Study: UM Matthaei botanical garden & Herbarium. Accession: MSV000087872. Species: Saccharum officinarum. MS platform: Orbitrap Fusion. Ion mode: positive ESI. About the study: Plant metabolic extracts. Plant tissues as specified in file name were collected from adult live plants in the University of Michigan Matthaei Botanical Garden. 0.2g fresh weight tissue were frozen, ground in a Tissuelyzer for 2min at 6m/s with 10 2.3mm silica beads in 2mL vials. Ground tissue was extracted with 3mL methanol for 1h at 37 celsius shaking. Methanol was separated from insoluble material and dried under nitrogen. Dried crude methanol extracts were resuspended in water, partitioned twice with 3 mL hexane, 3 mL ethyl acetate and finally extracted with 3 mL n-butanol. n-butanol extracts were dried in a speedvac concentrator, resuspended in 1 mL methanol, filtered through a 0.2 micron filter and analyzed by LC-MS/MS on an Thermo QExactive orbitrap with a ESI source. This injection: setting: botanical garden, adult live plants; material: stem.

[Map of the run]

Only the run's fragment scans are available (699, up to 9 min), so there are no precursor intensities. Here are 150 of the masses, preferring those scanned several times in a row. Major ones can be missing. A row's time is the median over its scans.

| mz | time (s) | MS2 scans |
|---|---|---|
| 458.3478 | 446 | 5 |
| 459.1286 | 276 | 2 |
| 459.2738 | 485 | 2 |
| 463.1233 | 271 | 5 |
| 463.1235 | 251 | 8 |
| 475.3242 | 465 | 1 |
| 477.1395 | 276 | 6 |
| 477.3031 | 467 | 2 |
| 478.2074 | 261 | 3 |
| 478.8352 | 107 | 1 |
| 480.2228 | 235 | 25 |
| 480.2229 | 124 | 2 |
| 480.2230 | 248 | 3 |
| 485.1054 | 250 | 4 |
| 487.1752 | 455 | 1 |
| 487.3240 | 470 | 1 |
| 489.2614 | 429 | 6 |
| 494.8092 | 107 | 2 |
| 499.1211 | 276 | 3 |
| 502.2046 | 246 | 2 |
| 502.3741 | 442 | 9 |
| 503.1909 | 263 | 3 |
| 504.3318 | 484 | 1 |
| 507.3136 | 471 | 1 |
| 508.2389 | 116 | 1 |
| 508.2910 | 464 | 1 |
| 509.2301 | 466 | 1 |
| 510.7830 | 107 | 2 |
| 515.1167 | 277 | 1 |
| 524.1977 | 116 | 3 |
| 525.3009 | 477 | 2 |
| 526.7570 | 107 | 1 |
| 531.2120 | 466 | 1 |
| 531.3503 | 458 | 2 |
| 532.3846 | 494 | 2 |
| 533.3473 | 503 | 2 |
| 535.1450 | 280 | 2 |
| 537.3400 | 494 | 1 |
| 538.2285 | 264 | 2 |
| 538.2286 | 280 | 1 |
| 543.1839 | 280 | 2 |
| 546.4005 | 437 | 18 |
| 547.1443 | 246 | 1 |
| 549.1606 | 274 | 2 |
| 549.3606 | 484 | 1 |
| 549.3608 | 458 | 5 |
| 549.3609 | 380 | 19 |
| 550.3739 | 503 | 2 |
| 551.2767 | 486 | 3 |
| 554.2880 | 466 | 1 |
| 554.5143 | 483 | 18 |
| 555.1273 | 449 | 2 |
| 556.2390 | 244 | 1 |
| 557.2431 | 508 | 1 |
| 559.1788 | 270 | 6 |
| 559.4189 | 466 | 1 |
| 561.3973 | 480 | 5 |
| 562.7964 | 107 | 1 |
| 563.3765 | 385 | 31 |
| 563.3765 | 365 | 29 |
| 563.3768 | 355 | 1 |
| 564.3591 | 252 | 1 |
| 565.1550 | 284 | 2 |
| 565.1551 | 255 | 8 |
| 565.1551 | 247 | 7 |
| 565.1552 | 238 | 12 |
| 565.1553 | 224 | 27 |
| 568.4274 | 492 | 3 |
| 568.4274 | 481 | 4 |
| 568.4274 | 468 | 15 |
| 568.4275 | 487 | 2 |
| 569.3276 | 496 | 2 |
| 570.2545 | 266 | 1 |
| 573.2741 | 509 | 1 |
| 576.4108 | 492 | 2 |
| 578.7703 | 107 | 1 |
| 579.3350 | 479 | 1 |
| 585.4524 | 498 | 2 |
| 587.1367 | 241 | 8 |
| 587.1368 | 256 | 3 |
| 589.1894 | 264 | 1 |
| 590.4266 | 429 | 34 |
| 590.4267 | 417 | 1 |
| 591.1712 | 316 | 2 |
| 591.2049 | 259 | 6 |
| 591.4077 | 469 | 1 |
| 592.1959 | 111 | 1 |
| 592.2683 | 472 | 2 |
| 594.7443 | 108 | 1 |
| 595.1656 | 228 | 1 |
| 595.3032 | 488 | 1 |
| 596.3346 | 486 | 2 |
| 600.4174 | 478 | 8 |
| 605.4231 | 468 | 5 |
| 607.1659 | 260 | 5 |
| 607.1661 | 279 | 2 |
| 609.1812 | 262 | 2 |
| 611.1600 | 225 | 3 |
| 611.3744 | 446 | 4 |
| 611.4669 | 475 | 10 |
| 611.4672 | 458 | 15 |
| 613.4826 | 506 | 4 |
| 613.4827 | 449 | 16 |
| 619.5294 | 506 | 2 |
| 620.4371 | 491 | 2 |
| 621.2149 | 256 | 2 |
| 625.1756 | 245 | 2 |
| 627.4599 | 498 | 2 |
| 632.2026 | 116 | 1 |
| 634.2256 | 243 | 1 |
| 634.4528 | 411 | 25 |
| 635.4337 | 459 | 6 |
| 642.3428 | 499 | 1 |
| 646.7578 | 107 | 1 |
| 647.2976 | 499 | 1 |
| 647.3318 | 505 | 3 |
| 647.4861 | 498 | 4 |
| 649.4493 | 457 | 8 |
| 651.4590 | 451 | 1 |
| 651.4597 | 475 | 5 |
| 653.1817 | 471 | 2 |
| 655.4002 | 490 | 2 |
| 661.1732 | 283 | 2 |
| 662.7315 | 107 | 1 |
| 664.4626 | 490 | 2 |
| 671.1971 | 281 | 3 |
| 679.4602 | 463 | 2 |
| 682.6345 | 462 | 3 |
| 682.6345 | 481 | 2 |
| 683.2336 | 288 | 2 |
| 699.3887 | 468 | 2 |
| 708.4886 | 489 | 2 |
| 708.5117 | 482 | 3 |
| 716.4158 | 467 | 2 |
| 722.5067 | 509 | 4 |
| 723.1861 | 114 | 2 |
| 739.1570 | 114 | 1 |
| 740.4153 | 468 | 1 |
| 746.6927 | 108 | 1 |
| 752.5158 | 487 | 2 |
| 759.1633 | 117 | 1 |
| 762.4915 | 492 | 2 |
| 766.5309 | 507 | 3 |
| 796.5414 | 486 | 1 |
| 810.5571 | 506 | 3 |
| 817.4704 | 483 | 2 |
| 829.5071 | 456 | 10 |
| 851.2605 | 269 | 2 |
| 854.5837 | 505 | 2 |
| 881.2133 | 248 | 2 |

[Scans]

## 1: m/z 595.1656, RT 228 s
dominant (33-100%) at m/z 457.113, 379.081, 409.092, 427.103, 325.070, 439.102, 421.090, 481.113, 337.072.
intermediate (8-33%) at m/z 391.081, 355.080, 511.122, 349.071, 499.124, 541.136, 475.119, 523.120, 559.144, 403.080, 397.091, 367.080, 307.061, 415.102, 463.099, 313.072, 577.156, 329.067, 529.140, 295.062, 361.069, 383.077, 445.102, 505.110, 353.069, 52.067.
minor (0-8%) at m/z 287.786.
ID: Neutral formula C27H30O15 ([M+H]+); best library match Vicenin 2, SMILES OC1C(CO)OC(c2c(O)c(C3OC(CO)C(O)C(O)C3O)c3oc(-c4ccc(O)cc4)cc(=O)c3c2O)C(O)C1O. Ambiguous: 5,7-dihydroxy-3-(4-hydroxyphenyl)-6,8-bis[3,4,5-trihydroxy-6-(hydroxymethyl)oxan-2-yl]chromen-4-one (O=c1c(-c2ccc(O)cc2)coc2c(C3OC(CO)C(O)C(O)C3O)c(O)c(C3OC(CO)C(O)C(O)C3O)c(O)c12) fits too.
Assigned peaks:
  295.062 C17H11O5+
  307.061 C18H11O5+
  313.072 C17H13O6+
  325.070 C18H13O6+
  337.072 C19H13O6+
  355.080 C19H15O7+
  367.080 C20H15O7+
  427.103 C22H19O9+
  457.113 C23H21O10+
  481.113 C25H21O10+
  499.124 C25H23O11+
  511.122 C26H23O11+
  541.136 C27H25O12+
  559.144 C27H27O13+

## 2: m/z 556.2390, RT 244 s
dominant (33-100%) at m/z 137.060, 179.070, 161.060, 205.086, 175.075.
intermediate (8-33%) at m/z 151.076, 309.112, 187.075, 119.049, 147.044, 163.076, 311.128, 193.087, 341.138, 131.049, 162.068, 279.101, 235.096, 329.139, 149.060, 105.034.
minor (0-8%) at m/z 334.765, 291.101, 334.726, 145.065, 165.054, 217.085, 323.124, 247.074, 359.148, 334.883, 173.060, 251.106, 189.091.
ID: Tentatively COc1cc(C(OC2OC(CO)C(O)C(O)C2O)C(CO)Oc2ccc(C=CCO)cc2OC)ccc1O or a related isomer (C26H34O12, [M+NH4]+). (p = 0.53).
Assigned peaks:
  105.034 C7H5O+
  119.049 C8H7O+
  131.049 C9H7O+
  137.060 C8H9O2+
  145.065 C10H9O+
  147.044 C9H7O2+
  149.060 C9H9O2+
  151.076 C9H11O2+
  161.060 C10H9O2+
  162.068 C10H10O2+•
  163.076 C10H11O2+
  165.054 C9H9O3+
  175.075 C11H11O2+
  179.070 C10H11O3+
  187.075 C12H11O2+
  193.087 C11H13O3+
  205.086 C12H13O3+
  217.085 C13H13O3+
  235.096 C13H15O4+
  279.101 C18H15O3+
  291.101 C19H15O3+
  329.139 C19H21O5+

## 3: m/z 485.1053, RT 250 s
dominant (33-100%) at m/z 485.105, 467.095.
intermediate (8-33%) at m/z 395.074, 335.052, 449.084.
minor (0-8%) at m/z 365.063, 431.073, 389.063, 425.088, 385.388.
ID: [M+Na]+ of C22H22O11; probably Isoscoparin, COc1cc(-c2cc(=O)c3c(O)c(C4OC(CO)C(O)C(O)C4O)c(O)cc3o2)ccc1O or a near isomer. (p = 0.79).
Assigned peaks:
  335.052 C17H12NaO6+
  365.063 C18H14NaO7+
  395.074 C19H16NaO8+
  467.095 C22H20NaO10+
  485.105 C22H22NaO11+ (precursor)
Chance of each structure for C22H22O11 [M+Na]+:
  Isoscoparin, COc1cc(-c2cc(=O)c3c(O)c(C4OC(CO)C(O)C(O)C4O)c(O)cc3o2)ccc1O: 9%
  Swertiajaponin, COc1cc2oc(-c3ccc(O)c(O)c3)cc(=O)c2c(O)c1C1OC(CO)C(O)C(O)C1O: 4%
  not listed: 87%

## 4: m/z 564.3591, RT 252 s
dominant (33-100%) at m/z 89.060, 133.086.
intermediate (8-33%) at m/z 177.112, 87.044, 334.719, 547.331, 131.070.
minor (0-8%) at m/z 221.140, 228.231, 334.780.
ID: C24H50O13, [M+NH4]+: dodecaethylene glycol or an isomer (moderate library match). OCCOCCOCCOCCOCCOCCOCCOCCOCCOCCOCCOCCO. Class: Organic oxygen compounds / Organooxygen compounds.
Assigned peaks:
  87.044 C4H7O2+
  89.060 C4H9O2+
  131.070 C6H11O3+
  133.086 C6H13O3+
  177.112 C8H17O4+
  221.140 C10H21O5+
  547.331 C24H51O13+

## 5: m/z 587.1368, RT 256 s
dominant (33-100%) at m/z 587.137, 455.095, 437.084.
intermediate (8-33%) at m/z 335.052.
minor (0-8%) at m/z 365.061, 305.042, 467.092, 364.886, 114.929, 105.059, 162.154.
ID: Level 3: C26H28O14 | [M+Na]+ | Isovitexin 2''-O-arabinoside or isomer | O=c1cc(-c2ccc(O)cc2)oc2cc(O)c(C3OC(CO)C(O)C(O)C3OC3OCC(O)C(O)C3O)c(O)c12.
Assigned peaks:
  305.042 C16H10NaO5+
  335.052 C17H12NaO6+
  437.084 C21H18NaO9+
  455.095 C21H20NaO10+
  587.137 C26H28NaO14+ (precursor)

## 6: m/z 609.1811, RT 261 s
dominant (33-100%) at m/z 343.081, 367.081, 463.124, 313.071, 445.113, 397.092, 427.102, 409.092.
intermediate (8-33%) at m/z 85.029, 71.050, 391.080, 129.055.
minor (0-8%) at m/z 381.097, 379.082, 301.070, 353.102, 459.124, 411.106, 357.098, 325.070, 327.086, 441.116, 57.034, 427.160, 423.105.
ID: Tentatively COc1cc(-c2cc(=O)c3c(O)c(C4OC(CO)C(O)C(O)C4OC4OC(C)C(O)C(O)C4O)c(O)cc3o2)ccc1O or a related isomer (C28H32O15, [M+H]+). (p = 0.53). Likely class: Flavonoids.
Assigned peaks:
  71.050 C4H7O+
  85.029 C4H5O2+
  129.055 C6H9O3+
  301.070 C16H13O6+
  313.071 C17H13O6+
  343.081 C18H15O7+
  353.102 C20H17O6+
  367.081 C20H15O7+
  381.097 C21H17O7+
  397.092 C21H17O8+
  427.102 C22H19O9+
  445.113 C22H21O10+
  463.124 C22H23O11+
Chance of each structure for C28H32O15 [M+H]+:
  COc1cc(-c2cc(=O)c3c(O)c(C4OC(CO)C(O)C(O)C4OC4OC(C)C(O)C(O)C4O)c(O)cc3o2)ccc1O: 8%
  COc1ccc(-c2cc(=O)c3c(O)c(C4OC(CO)C(O)C(O)C4OC4OC(C)C(O)C(O)C4O)c(O)cc3o2)cc1O (in silico): 5%
  COc1cc2oc(-c3ccc(O)c(O)c3)cc(=O)c2c(O)c1C1OC(CO)C(O)C(O)C1OC1OC(C)C(O)C(O)C1O: 3%
  not listed: 84%

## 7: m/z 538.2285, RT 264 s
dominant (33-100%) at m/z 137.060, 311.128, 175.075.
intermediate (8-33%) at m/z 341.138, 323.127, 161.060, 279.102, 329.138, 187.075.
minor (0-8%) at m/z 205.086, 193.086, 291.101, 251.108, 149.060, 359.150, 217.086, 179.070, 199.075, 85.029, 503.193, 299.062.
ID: Formula C26H32O11, ion [M+NH4]+. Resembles Dehydrodiconiferyl alcohol 4-O-beta-D-glucopyranoside (c1c(C2Oc3c(OC)cc(C=CCO)cc3C2CO)ccc(OC2OC(CO)C(O)C(O)C2O)c1OC) but not peak for peak; possibly an isomer.
Assigned peaks:
  85.029 C4H5O2+
  137.060 C8H9O2+
  149.060 C9H9O2+
  161.060 C10H9O2+
  175.075 C11H11O2+
  187.075 C12H11O2+
  193.086 C11H13O3+
  199.075 C13H11O2+
  205.086 C12H13O3+
  217.086 C13H13O3+
  251.108 C17H15O2+
  279.102 C18H15O3+
  291.101 C19H15O3+
  311.128 C19H19O4+
  329.138 C19H21O5+
  341.138 C20H21O5+
  359.150 C20H23O6+

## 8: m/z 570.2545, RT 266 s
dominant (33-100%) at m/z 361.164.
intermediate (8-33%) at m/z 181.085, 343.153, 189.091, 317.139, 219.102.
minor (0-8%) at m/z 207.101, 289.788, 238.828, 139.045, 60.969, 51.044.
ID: Tentatively COc1cc(C2Oc3c(OC)cc(CCCO)cc3C2COC2OC(CO)C(O)C(O)C2O)cc(OC)c1O or a related isomer (C27H36O12, [M+NH4]+). (p = 0.52). Likely class: 2-arylbenzofuran flavonoids.
Assigned peaks:
  181.085 C10H13O3+
  189.091 C12H13O2+
  207.101 C12H15O3+
  219.102 C13H15O3+
  317.139 C18H21O5+
  343.153 C20H23O5+
  361.164 C20H25O6+

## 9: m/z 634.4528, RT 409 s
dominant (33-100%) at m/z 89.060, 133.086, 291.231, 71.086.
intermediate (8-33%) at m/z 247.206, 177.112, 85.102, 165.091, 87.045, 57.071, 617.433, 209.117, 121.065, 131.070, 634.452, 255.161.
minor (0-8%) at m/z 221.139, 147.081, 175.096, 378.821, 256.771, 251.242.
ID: [M+NH4]+, C33H60O10, CCCCCCCCCc1ccc(OCCOCCOCCOCCOCCOCCOCCOCCOCCO)cc1, Nonoxynol-9 [level 2]. Class: Benzenoids / Phenol ethers.
Assigned peaks:
  57.071 C4H9+ (piece *CCCC)
  71.086 C5H11+ (piece *CCCCC)
  85.102 C6H13+ (piece *CCCCCC)
  87.045 C4H7O2+
  89.060 C4H9O2+ (piece *CCOCCO)
  121.065 C8H9O+
  131.070 C6H11O3+
  133.086 C6H13O3+ (piece *CCOCCOCCO)
  147.081 C10H11O+
  165.091 C10H13O2+
  175.096 C8H15O4+
  177.112 C8H17O4+ (piece *CCOCCOCCOCCO)
  209.117 C12H17O3+
  221.139 C10H21O5+ (piece *CCOCCOCCOCCOCCO)
  247.206 C17H27O+ (piece *CCOc1ccc(CCCCCCCCC)cc1)
  291.231 C19H31O2+ (piece *CCOCCOc1ccc(CCCCCCCCC)cc1)
  634.452 C33H64NO10+ (precursor)

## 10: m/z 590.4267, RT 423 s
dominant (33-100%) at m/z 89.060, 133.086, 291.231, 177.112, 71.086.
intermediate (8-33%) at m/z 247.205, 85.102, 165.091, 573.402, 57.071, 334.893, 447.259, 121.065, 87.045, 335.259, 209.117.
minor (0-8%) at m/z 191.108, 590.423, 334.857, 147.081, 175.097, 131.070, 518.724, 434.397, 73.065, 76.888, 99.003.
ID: Tentatively CCCCCCCCCc1ccc(OCCOCCOCCOCCOCCOCCOCCOCCO)cc1 or a related isomer (C31H56O9, [M+NH4]+). (p = 0.53). Likely class: Phenol ethers.
Assigned peaks:
  57.071 C4H9+
  71.086 C5H11+
  73.065 C4H9O+
  85.102 C6H13+
  87.045 C4H7O2+
  121.065 C8H9O+
  131.070 C6H11O3+
  147.081 C10H11O+
  165.091 C10H13O2+
  175.097 C8H15O4+
  191.108 C12H15O2+
  209.117 C12H17O3+
  247.205 C17H27O+
  291.231 C19H31O2+
  434.397 C28H52NO2+
  447.259 C22H39O9+
  573.402 C31H57O9+
  590.423 C31H60NO9+ (precursor)
Chance of each structure for C31H56O9 [M+NH4]+:
  CCCCCCCCCc1ccc(OCCOCCOCCOCCOCCOCCOCCOCCO)cc1: 42%
  CCCCCCC(C)(C)c1ccc(OCCOCCOCCOCCOCCOCCOCCOCCO)cc1: 7%
  CCC(C)CCC(CC)c1ccc(OCCOCCOCCOCCOCCOCCOCCOCCO)cc1: 3%
  not listed: 48%

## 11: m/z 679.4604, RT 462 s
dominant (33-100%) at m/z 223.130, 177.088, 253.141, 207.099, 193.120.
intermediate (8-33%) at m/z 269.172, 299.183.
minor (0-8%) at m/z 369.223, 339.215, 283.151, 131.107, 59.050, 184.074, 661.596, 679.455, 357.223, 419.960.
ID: Likely PPG (11), CC(O)COC(C)COC(C)COC(C)COC(C)COC(C)COC(C)COC(C)COC(C)COC(C)COC(C)CO (C33H68O12, [M+Na]+). (p = 0.82). Likely class: Organooxygen compounds. This ion alone may not settle the call.
Assigned peaks:
  131.107 C7H15O2+
  269.172 C13H26NaO4+
  299.183 C14H28NaO5+
  679.455 C33H68NaO12+ (precursor)

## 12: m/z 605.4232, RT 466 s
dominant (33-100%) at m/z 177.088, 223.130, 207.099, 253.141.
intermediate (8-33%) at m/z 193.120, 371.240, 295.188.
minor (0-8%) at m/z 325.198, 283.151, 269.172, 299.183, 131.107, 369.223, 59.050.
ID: Tentatively Polidocanol, CCCCCCCCCCCCOCCOCCOCCOCCOCCOCCOCCOCCOCCO or a related isomer (C30H62O10, [M+Na]+). This ion alone may not settle the call. (p = 0.66).
Assigned peaks:
  269.172 C13H26NaO4+
  299.183 C14H28NaO5+
  371.240 C18H36NaO6+

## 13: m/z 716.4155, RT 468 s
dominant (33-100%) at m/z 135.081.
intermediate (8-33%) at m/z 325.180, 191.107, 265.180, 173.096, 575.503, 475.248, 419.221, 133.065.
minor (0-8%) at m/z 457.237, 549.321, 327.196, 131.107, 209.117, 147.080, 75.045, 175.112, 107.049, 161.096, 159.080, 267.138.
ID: Tentatively CCCCOCC(O)COc1ccc(C(C)(C)c2ccc(OCC(O)COc3ccc(C(C)(C)c4ccc(OCC5CO5)cc4)cc3)cc2)cc1 or a related isomer (C43H54O8, [M+NH4]+). (p = 0.51). Likely class: Benzene and substituted derivatives.
Assigned peaks:
  131.107 C7H15O2+
  133.065 C9H9O+
  135.081 C9H11O+
  147.080 C10H11O+
  173.096 C12H13O+
  191.107 C12H15O2+
  209.117 C12H17O3+
  265.180 C16H25O3+
  325.180 C21H25O3+
  327.196 C21H27O3+
  419.221 C27H31O4+
  457.237 C30H33O4+
  475.248 C30H35O5+
  549.321 C34H45O6+
Chance of each structure for C43H54O8 [M+NH4]+:
  CCCCOCC(O)COc1ccc(C(C)(C)c2ccc(OCC(O)COc3ccc(C(C)(C)c4ccc(OCC5CO5)cc4)cc3)cc2)cc1: 37%
  CC(C)COCC(O)COc1ccc(C(C)(C)c2ccc(OCC(O)COc3ccc(C(C)(C)c4ccc(OCC5CO5)cc4)cc3)cc2)cc1: 15%
  not listed: 48%

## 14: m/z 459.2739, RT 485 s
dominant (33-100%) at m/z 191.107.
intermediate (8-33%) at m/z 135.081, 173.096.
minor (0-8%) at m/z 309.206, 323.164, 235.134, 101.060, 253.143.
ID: Likely CCCCOCCOCC(O)COc1ccc(C(C)(C)c2ccc(OCC3CO3)cc2)cc1 (C27H38O6, [M+H]+). (p = 0.71).
Assigned peaks:
  135.081 C9H11O+
  173.096 C12H13O+
  191.107 C12H15O2+ (piece *C(C)(C)c1ccc(OCC2CO2)cc1)
  309.206 C18H29O4+ (piece *C(C)(C)c1ccc(OCC(O)COCCOCCCC)cc1)
Chance of each structure for C27H38O6 [M+H]+:
  CCCCOCCOCC(O)COc1ccc(C(C)(C)c2ccc(OCC3CO3)cc2)cc1: 71%
  not listed: 29%

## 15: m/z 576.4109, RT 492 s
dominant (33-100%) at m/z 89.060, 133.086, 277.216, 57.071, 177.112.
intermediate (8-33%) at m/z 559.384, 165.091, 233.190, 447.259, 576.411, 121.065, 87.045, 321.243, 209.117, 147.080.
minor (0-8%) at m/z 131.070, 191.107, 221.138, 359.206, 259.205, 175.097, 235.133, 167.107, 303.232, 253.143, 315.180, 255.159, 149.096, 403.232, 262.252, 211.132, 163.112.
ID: [M+NH4]+ of C30H54O9; best candidate, uncertain: Anapoe-X-114, CC(C)(C)CC(C)(C)c1ccc(OCCOCCOCCOCCOCCOCCOCCOCCO)cc1. (p = 0.54).
Assigned peaks:
  57.071 C4H9+
  87.045 C4H7O2+
  89.060 C4H9O2+
  121.065 C8H9O+
  131.070 C6H11O3+
  133.086 C6H13O3+
  147.080 C10H11O+
  165.091 C10H13O2+
  175.097 C8H15O4+
  177.112 C8H17O4+
  191.107 C12H15O2+
  209.117 C12H17O3+
  221.138 C10H21O5+
  233.190 C16H25O+
  259.205 C18H27O+
  277.216 C18H29O2+
  359.206 C18H31O7+
  447.259 C22H39O9+
  559.384 C30H55O9+
  576.411 C30H58NO9+ (precursor)
Chance of each structure for C30H54O9 [M+NH4]+:
  Anapoe-X-114, CC(C)(C)CC(C)(C)c1ccc(OCCOCCOCCOCCOCCOCCOCCOCCO)cc1: 54%
  CCCCCCCCc1ccc(OCCOCCOCCOCCOCCOCCOCCOCCO)cc1: 11%
  not listed: 35%

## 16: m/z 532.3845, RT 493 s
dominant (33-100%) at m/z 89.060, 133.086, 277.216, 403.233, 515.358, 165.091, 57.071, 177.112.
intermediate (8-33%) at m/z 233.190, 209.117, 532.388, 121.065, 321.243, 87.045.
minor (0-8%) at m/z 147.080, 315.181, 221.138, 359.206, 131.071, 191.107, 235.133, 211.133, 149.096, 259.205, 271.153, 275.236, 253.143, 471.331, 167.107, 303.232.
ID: Likely CC(C)(C)CC(C)(C)c1ccc(OCCOCCOCCOCCOCCOCCOCCO)cc1 (C28H50O8, [M+NH4]+). (p = 0.79). Likely class: Benzene and substituted derivatives.
Assigned peaks:
  57.071 C4H9+ (piece *C(C)(C)C)
  87.045 C4H7O2+
  121.065 C8H9O+
  131.071 C6H11O3+
  147.080 C10H11O+
  165.091 C10H13O2+
  191.107 C12H15O2+
  209.117 C12H17O3+
  233.190 C16H25O+ (piece *CCOc1ccc(C(C)(C)CC(C)(C)C)cc1)
  277.216 C18H29O2+ (piece *CCOCCOc1ccc(C(C)(C)CC(C)(C)C)cc1)
  315.181 C16H27O6+
  359.206 C18H31O7+
  403.233 C20H35O8+ (piece *c1ccc(OCCOCCOCCOCCOCCOCCOCCO)cc1)
  515.358 C28H51O8+
  532.388 C28H54NO8+ (precursor)
Chance of each structure for C28H50O8 [M+NH4]+:
  CC(C)(C)CC(C)(C)c1ccc(OCCOCCOCCOCCOCCOCCOCCO)cc1: 79%
  not listed: 21%

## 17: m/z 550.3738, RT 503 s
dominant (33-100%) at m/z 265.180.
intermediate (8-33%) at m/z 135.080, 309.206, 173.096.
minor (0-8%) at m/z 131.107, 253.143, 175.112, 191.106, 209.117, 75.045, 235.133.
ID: [M+NH4]+ of C31H48O7; best candidate, uncertain: CCCCOCCOCC(O)COc1ccc(C(C)(C)c2ccc(OCC(O)COCCCC)cc2)cc1. (p = 0.65). Likely class: Benzene and substituted derivatives.
Assigned peaks:
  131.107 C7H15O2+
  135.080 C9H11O+
  173.096 C12H13O+
  253.143 C14H21O4+
  265.180 C16H25O3+
  309.206 C18H29O4+
Chance of each structure for C31H48O7 [M+NH4]+:
  CCCCOCCOCC(O)COc1ccc(C(C)(C)c2ccc(OCC(O)COCCCC)cc2)cc1: 65%
  CC(C)COCCOCC(O)COc1ccc(C(C)(C)c2ccc(OCC(O)COCC(C)C)cc2)cc1 (in silico): 3%
  not listed: 32%

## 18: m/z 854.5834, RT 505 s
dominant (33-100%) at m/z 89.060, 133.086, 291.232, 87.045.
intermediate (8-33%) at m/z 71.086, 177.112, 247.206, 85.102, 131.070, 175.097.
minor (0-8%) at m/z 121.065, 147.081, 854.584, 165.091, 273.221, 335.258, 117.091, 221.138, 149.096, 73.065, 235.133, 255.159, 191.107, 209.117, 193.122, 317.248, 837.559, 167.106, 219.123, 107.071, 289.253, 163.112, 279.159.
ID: Tentatively CCCCCCCCCc1ccc(OCCOCCOCCOCCOCCOCCOCCOCCOCCOCCOCCOCCOCCOCCO)cc1 or a related isomer (C43H80O15, [M+NH4]+). (p = 0.52). Likely class: Phenol ethers.
Assigned peaks:
  71.086 C5H11+
  85.102 C6H13+
  87.045 C4H7O2+
  89.060 C4H9O2+
  121.065 C8H9O+
  131.070 C6H11O3+
  133.086 C6H13O3+
  147.081 C10H11O+
  165.091 C10H13O2+
  175.097 C8H15O4+
  177.112 C8H17O4+
  247.206 C17H27O+
  273.221 C19H29O+
  291.232 C19H31O2+
  335.258 C21H35O3+
  854.584 C43H84NO15+ (precursor)
Chance of each structure for C43H80O15 [M+NH4]+:
  CCCCCCCCCc1ccc(OCCOCCOCCOCCOCCOCCOCCOCCOCCOCCOCCOCCOCCOCCO)cc1: 33%
  CCC(C)CCC(CC)c1ccc(OCCOCCOCCOCCOCCOCCOCCOCCOCCOCCOCCOCCOCCOCCO)cc1: 6%
  CCCCCCC(C)(C)c1ccc(OCCOCCOCCOCCOCCOCCOCCOCCOCCOCCOCCOCCOCCOCCO)cc1: 4%
  not listed: 57%

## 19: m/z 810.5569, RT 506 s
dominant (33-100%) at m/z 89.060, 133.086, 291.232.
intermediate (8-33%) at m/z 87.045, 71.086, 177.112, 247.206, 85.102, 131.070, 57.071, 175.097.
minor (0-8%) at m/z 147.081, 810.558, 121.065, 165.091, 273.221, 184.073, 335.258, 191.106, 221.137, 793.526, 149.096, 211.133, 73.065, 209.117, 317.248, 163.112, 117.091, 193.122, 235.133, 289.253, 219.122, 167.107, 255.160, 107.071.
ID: Tentatively CCCCCCCCCc1ccc(OCCOCCOCCOCCOCCOCCOCCOCCOCCOCCOCCOCCOCCO)cc1 or a related isomer (C41H76O14, [M+NH4]+). (p = 0.52).
Assigned peaks:
  57.071 C4H9+
  71.086 C5H11+
  85.102 C6H13+
  87.045 C4H7O2+
  89.060 C4H9O2+
  121.065 C8H9O+
  131.070 C6H11O3+
  133.086 C6H13O3+
  147.081 C10H11O+
  165.091 C10H13O2+
  175.097 C8H15O4+
  177.112 C8H17O4+
  191.106 C12H15O2+
  247.206 C17H27O+
  273.221 C19H29O+
  291.232 C19H31O2+
  335.258 C21H35O3+
  810.558 C41H80NO14+ (precursor)
Chance of each structure for C41H76O14 [M+NH4]+:
  CCCCCCCCCc1ccc(OCCOCCOCCOCCOCCOCCOCCOCCOCCOCCOCCOCCOCCO)cc1: 23%
  CCCCCCC(C)(C)c1ccc(OCCOCCOCCOCCOCCOCCOCCOCCOCCOCCOCCOCCOCCO)cc1: 5%
  CCC(C)CCC(CC)c1ccc(OCCOCCOCCOCCOCCOCCOCCOCCOCCOCCOCCOCCOCCO)cc1: 5%
  CCCCCC(C)(CC)c1ccc(OCCOCCOCCOCCOCCOCCOCCOCCOCCOCCOCCOCCOCCO)cc1: 3%
  not listed: 64%

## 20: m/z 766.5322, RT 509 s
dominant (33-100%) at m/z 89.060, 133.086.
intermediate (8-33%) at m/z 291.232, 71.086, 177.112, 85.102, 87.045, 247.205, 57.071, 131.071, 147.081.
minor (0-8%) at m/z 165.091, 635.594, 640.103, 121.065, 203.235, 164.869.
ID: Tentatively CCCCCCCCCc1ccc(OCCOCCOCCOCCOCCOCCOCCOCCOCCOCCOCCOCCO)cc1 or a related isomer (C39H72O13, [M+NH4]+). (p = 0.53).
Assigned peaks:
  57.071 C4H9+
  71.086 C5H11+
  85.102 C6H13+
  87.045 C4H7O2+
  89.060 C4H9O2+
  121.065 C8H9O+
  131.071 C6H11O3+
  133.086 C6H13O3+
  147.081 C10H11O+
  165.091 C10H13O2+
  177.112 C8H17O4+
  247.205 C17H27O+
  291.232 C19H31O2+
Chance of each structure for C39H72O13 [M+NH4]+:
  CCCCCCCCCc1ccc(OCCOCCOCCOCCOCCOCCOCCOCCOCCOCCOCCOCCO)cc1: 34%
  CCCCCCC(C)(C)c1ccc(OCCOCCOCCOCCOCCOCCOCCOCCOCCOCCOCCOCCO)cc1: 10%
  CCC(C)CCC(CC)c1ccc(OCCOCCOCCOCCOCCOCCOCCOCCOCCOCCOCCOCCO)cc1: 6%
  CCCCC(CCCC)c1ccc(OCCOCCOCCOCCOCCOCCOCCOCCOCCOCCOCCOCCO)cc1: 3%
  not listed: 47%

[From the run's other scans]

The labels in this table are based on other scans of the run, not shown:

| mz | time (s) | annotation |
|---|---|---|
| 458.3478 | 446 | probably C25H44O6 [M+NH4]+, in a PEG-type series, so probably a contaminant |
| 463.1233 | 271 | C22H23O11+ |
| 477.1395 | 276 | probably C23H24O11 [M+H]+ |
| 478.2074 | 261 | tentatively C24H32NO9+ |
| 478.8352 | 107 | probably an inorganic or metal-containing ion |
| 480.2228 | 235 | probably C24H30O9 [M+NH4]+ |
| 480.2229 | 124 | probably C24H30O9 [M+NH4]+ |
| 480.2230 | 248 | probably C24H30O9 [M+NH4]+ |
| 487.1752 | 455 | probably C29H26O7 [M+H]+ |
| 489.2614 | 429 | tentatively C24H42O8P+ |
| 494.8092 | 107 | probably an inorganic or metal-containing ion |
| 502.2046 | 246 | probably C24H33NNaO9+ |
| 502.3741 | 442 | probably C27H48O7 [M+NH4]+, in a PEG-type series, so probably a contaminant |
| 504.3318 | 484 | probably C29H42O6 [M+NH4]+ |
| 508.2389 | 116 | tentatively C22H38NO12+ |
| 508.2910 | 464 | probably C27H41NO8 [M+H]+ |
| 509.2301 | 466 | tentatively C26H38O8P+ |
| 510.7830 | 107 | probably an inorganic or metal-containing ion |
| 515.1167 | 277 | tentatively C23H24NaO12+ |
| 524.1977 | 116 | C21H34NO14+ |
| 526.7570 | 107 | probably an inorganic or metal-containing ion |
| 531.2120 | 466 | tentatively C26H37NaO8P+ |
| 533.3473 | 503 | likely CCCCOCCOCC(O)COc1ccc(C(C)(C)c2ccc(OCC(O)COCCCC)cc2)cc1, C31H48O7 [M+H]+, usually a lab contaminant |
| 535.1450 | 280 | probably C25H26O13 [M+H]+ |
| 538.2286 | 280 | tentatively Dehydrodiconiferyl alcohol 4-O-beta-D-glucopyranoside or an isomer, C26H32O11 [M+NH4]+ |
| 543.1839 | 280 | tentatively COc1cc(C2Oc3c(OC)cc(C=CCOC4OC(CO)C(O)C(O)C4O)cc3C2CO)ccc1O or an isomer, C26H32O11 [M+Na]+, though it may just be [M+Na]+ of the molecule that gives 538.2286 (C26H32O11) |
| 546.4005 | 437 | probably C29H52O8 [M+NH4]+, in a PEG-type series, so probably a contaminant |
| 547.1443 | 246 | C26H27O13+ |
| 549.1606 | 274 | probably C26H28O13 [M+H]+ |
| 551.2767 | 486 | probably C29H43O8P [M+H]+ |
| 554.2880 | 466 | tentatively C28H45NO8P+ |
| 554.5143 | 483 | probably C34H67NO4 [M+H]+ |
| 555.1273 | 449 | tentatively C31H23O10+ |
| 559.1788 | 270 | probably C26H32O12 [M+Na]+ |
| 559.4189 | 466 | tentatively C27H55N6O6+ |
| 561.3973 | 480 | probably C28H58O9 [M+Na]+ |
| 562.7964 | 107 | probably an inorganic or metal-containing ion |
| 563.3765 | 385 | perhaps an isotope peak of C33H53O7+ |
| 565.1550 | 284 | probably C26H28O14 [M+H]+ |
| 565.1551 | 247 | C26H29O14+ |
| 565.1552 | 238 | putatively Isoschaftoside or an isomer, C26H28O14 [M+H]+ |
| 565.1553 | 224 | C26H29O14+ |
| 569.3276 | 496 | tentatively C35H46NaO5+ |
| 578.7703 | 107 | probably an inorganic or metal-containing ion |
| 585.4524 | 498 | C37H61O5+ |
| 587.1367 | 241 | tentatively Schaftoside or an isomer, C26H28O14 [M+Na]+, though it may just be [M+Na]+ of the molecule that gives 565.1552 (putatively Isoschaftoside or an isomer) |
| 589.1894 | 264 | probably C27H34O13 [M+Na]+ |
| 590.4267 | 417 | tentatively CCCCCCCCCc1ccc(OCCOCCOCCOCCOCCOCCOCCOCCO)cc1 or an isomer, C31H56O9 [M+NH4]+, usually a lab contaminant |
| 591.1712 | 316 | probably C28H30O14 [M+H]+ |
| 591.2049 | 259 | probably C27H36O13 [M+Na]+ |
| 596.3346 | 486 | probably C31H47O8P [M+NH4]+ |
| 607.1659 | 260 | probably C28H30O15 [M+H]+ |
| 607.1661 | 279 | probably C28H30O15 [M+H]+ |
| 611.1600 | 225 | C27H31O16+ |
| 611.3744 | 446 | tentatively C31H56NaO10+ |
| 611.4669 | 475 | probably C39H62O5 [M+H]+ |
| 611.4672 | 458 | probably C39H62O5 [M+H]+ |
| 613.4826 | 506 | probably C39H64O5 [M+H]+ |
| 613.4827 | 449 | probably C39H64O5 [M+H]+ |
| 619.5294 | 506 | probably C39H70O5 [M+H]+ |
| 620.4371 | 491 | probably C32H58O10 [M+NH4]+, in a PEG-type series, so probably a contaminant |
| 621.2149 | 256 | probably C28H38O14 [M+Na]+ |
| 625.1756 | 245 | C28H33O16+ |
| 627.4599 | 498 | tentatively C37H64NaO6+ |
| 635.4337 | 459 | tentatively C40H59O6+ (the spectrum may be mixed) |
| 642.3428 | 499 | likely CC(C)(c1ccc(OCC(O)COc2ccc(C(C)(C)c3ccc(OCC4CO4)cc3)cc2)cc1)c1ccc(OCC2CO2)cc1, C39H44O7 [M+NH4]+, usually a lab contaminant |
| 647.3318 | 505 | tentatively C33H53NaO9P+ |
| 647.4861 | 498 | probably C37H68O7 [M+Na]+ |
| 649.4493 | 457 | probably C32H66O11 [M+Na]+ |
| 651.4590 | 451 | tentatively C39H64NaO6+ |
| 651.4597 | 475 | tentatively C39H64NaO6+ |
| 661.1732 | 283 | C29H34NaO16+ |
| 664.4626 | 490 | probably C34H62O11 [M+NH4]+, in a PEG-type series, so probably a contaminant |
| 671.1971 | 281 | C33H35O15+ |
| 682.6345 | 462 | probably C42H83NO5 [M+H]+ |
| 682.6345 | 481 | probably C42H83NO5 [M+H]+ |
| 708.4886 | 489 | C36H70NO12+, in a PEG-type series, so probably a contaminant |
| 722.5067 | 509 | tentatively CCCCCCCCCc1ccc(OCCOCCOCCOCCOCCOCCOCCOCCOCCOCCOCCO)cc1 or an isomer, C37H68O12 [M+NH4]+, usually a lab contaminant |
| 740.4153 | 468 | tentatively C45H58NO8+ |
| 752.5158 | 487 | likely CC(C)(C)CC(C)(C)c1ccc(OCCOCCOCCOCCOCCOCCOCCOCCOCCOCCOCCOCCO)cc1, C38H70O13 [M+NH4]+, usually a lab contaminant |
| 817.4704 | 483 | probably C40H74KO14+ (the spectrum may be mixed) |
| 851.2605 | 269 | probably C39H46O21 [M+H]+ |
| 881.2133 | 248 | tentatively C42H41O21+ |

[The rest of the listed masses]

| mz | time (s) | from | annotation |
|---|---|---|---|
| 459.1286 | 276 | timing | probably [M+H-H2O]+ of the molecule that gives 477.1395 (C23H24O11) |
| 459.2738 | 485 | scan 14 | likely CCCCOCCOCC(O)COc1ccc(C(C)(C)c2ccc(OCC3CO3)cc2)cc1, C27H38O6 [M+H]+, usually a lab contaminant |
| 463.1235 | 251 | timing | probably [M+H]+ of the molecule that gives 485.1054 (likely Isoscoparin or an isomer) |
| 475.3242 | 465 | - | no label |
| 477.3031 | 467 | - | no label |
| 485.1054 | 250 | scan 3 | likely Isoscoparin or an isomer, C22H22O11 [M+Na]+ |
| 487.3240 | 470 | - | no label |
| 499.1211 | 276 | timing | probably [M+Na]+ of the molecule that gives 477.1395 (C23H24O11) |
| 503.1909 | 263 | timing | probably [M+H-H2O]+ of the molecule that gives 538.2285 (C26H32O11) |
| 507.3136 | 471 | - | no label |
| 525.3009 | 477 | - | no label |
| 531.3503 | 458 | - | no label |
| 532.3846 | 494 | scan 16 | likely CC(C)(C)CC(C)(C)c1ccc(OCCOCCOCCOCCOCCOCCOCCO)cc1, C28H50O8 [M+NH4]+, usually a lab contaminant |
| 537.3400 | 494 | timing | probably [M+Na]+ of the molecule that gives 532.3846 (C28H50O8), usually a lab contaminant |
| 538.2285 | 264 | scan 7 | tentatively Dehydrodiconiferyl alcohol 4-O-beta-D-glucopyranoside or an isomer, C26H32O11 [M+NH4]+ |
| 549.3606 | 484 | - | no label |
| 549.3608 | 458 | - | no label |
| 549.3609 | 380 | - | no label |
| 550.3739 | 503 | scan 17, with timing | probably [M+NH4]+ of the molecule that gives 533.3473 (C31H48O7), usually a lab contaminant |
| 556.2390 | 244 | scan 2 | tentatively COc1cc(C(OC2OC(CO)C(O)C(O)C2O)C(CO)Oc2ccc(C=CCO)cc2OC)ccc1O or an isomer, C26H34O12 [M+NH4]+ |
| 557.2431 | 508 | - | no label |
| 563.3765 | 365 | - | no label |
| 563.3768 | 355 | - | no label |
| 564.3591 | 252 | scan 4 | tentatively dodecaethylene glycol or an isomer, C24H50O13 [M+NH4]+, usually a lab contaminant |
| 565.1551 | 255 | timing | probably [M+H]+ of the molecule that gives 587.1368 (tentatively Isovitexin 2''-O-arabinoside or an isomer) |
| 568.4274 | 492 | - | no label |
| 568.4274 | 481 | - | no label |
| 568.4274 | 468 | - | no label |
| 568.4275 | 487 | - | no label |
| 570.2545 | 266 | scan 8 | tentatively COc1cc(C2Oc3c(OC)cc(CCCO)cc3C2COC2OC(CO)C(O)C(O)C2O)cc(OC)c1O or an isomer, C27H36O12 [M+NH4]+ |
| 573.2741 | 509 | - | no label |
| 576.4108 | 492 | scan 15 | tentatively Anapoe-X-114, C30H54O9 [M+NH4]+, usually a lab contaminant |
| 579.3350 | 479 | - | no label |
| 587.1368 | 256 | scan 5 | tentatively Isovitexin 2''-O-arabinoside or an isomer, C26H28O14 [M+Na]+ |
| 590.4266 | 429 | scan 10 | tentatively CCCCCCCCCc1ccc(OCCOCCOCCOCCOCCOCCOCCOCCO)cc1 or an isomer, C31H56O9 [M+NH4]+, usually a lab contaminant |
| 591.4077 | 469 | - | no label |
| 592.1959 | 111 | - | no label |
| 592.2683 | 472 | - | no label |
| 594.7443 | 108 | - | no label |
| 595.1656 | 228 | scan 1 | putatively Vicenin 2 or an isomer, C27H30O15 [M+H]+ |
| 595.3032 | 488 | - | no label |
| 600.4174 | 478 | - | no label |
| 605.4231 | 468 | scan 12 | tentatively Polidocanol or an isomer, C30H62O10 [M+Na]+, usually a lab contaminant |
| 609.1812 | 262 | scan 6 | tentatively COc1cc(-c2cc(=O)c3c(O)c(C4OC(CO)C(O)C(O)C4OC4OC(C)C(O)C(O)C4O)c(O)cc3o2)ccc1O or an isomer, C28H32O15 [M+H]+ |
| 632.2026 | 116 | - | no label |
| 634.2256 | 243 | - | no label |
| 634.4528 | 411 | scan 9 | putatively Nonoxynol-9, C33H60O10 [M+NH4]+, usually a lab contaminant |
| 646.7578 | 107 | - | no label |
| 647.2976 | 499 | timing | probably [M+Na]+ of the molecule that gives 642.3428 (C39H44O7), usually a lab contaminant |
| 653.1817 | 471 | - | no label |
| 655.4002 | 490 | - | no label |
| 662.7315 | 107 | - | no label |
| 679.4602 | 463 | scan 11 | likely PPG (11), C33H68O12 [M+Na]+, usually a lab contaminant |
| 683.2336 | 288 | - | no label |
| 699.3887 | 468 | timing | probably [M+H]+ of the molecule that gives 716.4158 (C43H54O8) |
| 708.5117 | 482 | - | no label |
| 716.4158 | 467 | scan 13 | tentatively CCCCOCC(O)COc1ccc(C(C)(C)c2ccc(OCC(O)COc3ccc(C(C)(C)c4ccc(OCC5CO5)cc4)cc3)cc2)cc1 or an isomer, C43H54O8 [M+NH4]+ |
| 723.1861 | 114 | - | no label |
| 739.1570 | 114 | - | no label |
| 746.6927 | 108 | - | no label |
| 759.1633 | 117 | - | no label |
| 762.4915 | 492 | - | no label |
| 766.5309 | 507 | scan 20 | tentatively CCCCCCCCCc1ccc(OCCOCCOCCOCCOCCOCCOCCOCCOCCOCCOCCOCCO)cc1 or an isomer, C39H72O13 [M+NH4]+, usually a lab contaminant |
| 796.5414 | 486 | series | likely an ethoxylated polymer, in a series with steps of C2H4O |
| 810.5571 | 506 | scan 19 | tentatively CCCCCCCCCc1ccc(OCCOCCOCCOCCOCCOCCOCCOCCOCCOCCOCCOCCOCCO)cc1 or an isomer, C41H76O14 [M+NH4]+, usually a lab contaminant |
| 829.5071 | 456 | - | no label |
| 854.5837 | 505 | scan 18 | tentatively CCCCCCCCCc1ccc(OCCOCCOCCOCCOCCOCCOCCOCCOCCOCCOCCOCCOCCOCCO)cc1 or an isomer, C43H80O15 [M+NH4]+, usually a lab contaminant |

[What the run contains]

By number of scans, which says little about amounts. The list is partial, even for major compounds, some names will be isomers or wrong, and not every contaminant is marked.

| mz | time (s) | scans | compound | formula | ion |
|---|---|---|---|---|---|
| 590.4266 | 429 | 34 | tentatively CCCCCCCCCc1ccc(OCCOCCOCCOCCOCCOCCOCCOCCO)cc1 or an isomer, usually a lab contaminant | C31H56O9 | [M+NH4]+ |
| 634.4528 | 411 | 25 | putatively Nonoxynol-9, usually a lab contaminant | C33H60O10 | [M+NH4]+ |
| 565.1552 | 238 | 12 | putatively Isoschaftoside or an isomer | C26H28O14 | [M+H]+ |
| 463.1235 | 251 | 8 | likely Isoscoparin or an isomer | C22H22O11 | probably [M+H]+ |
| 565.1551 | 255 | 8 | tentatively Isovitexin 2''-O-arabinoside or an isomer | C26H28O14 | probably [M+H]+ |
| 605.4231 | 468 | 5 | tentatively Polidocanol or an isomer, usually a lab contaminant | C30H62O10 | [M+Na]+ |
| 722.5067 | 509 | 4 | tentatively CCCCCCCCCc1ccc(OCCOCCOCCOCCOCCOCCOCCOCCOCCOCCOCCO)cc1 or an isomer, usually a lab contaminant | C37H68O12 | [M+NH4]+ |
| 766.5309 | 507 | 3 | tentatively CCCCCCCCCc1ccc(OCCOCCOCCOCCOCCOCCOCCOCCOCCOCCOCCOCCO)cc1 or an isomer, usually a lab contaminant | C39H72O13 | [M+NH4]+ |
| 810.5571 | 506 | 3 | tentatively CCCCCCCCCc1ccc(OCCOCCOCCOCCOCCOCCOCCOCCOCCOCCOCCOCCOCCO)cc1 or an isomer, usually a lab contaminant | C41H76O14 | [M+NH4]+ |
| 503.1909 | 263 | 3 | tentatively Dehydrodiconiferyl alcohol 4-O-beta-D-glucopyranoside or an isomer | C26H32O11 | probably [M+H-H2O]+ |
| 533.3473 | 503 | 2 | likely CCCCOCCOCC(O)COc1ccc(C(C)(C)c2ccc(OCC(O)COCCCC)cc2)cc1, usually a lab contaminant | C31H48O7 | [M+H]+ |
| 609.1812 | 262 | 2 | tentatively COc1cc(-c2cc(=O)c3c(O)c(C4OC(CO)C(O)C(O)C4OC4OC(C)C(O)C(O)C4O)c(O)cc3o2)ccc1O or an isomer | C28H32O15 | [M+H]+ |
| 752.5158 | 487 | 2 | likely CC(C)(C)CC(C)(C)c1ccc(OCCOCCOCCOCCOCCOCCOCCOCCOCCOCCOCCOCCO)cc1, usually a lab contaminant | C38H70O13 | [M+NH4]+ |
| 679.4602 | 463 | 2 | likely PPG (11), usually a lab contaminant | C33H68O12 | [M+Na]+ |
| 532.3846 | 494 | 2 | likely CC(C)(C)CC(C)(C)c1ccc(OCCOCCOCCOCCOCCOCCOCCO)cc1, usually a lab contaminant | C28H50O8 | [M+NH4]+ |
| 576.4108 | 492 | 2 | tentatively Anapoe-X-114, usually a lab contaminant | C30H54O9 | [M+NH4]+ |
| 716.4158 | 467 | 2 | tentatively CCCCOCC(O)COc1ccc(C(C)(C)c2ccc(OCC(O)COc3ccc(C(C)(C)c4ccc(OCC5CO5)cc4)cc3)cc2)cc1 or an isomer | C43H54O8 | [M+NH4]+ |
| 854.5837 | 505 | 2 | tentatively CCCCCCCCCc1ccc(OCCOCCOCCOCCOCCOCCOCCOCCOCCOCCOCCOCCOCCOCCO)cc1 or an isomer, usually a lab contaminant | C43H80O15 | [M+NH4]+ |
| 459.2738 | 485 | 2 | likely CCCCOCCOCC(O)COc1ccc(C(C)(C)c2ccc(OCC3CO3)cc2)cc1, usually a lab contaminant | C27H38O6 | [M+H]+ |
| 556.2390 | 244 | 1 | tentatively COc1cc(C(OC2OC(CO)C(O)C(O)C2O)C(CO)Oc2ccc(C=CCO)cc2OC)ccc1O or an isomer | C26H34O12 | [M+NH4]+ |
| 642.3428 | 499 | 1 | likely CC(C)(c1ccc(OCC(O)COc2ccc(C(C)(C)c3ccc(OCC4CO4)cc3)cc2)cc1)c1ccc(OCC2CO2)cc1, usually a lab contaminant | C39H44O7 | [M+NH4]+ |
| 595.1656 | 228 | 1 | putatively Vicenin 2 or an isomer | C27H30O15 | [M+H]+ |
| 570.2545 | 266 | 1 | tentatively COc1cc(C2Oc3c(OC)cc(CCCO)cc3C2COC2OC(CO)C(O)C(O)C2O)cc(OC)c1O or an isomer | C27H36O12 | [M+NH4]+ |
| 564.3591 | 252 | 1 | tentatively dodecaethylene glycol or an isomer, usually a lab contaminant | C24H50O13 | [M+NH4]+ |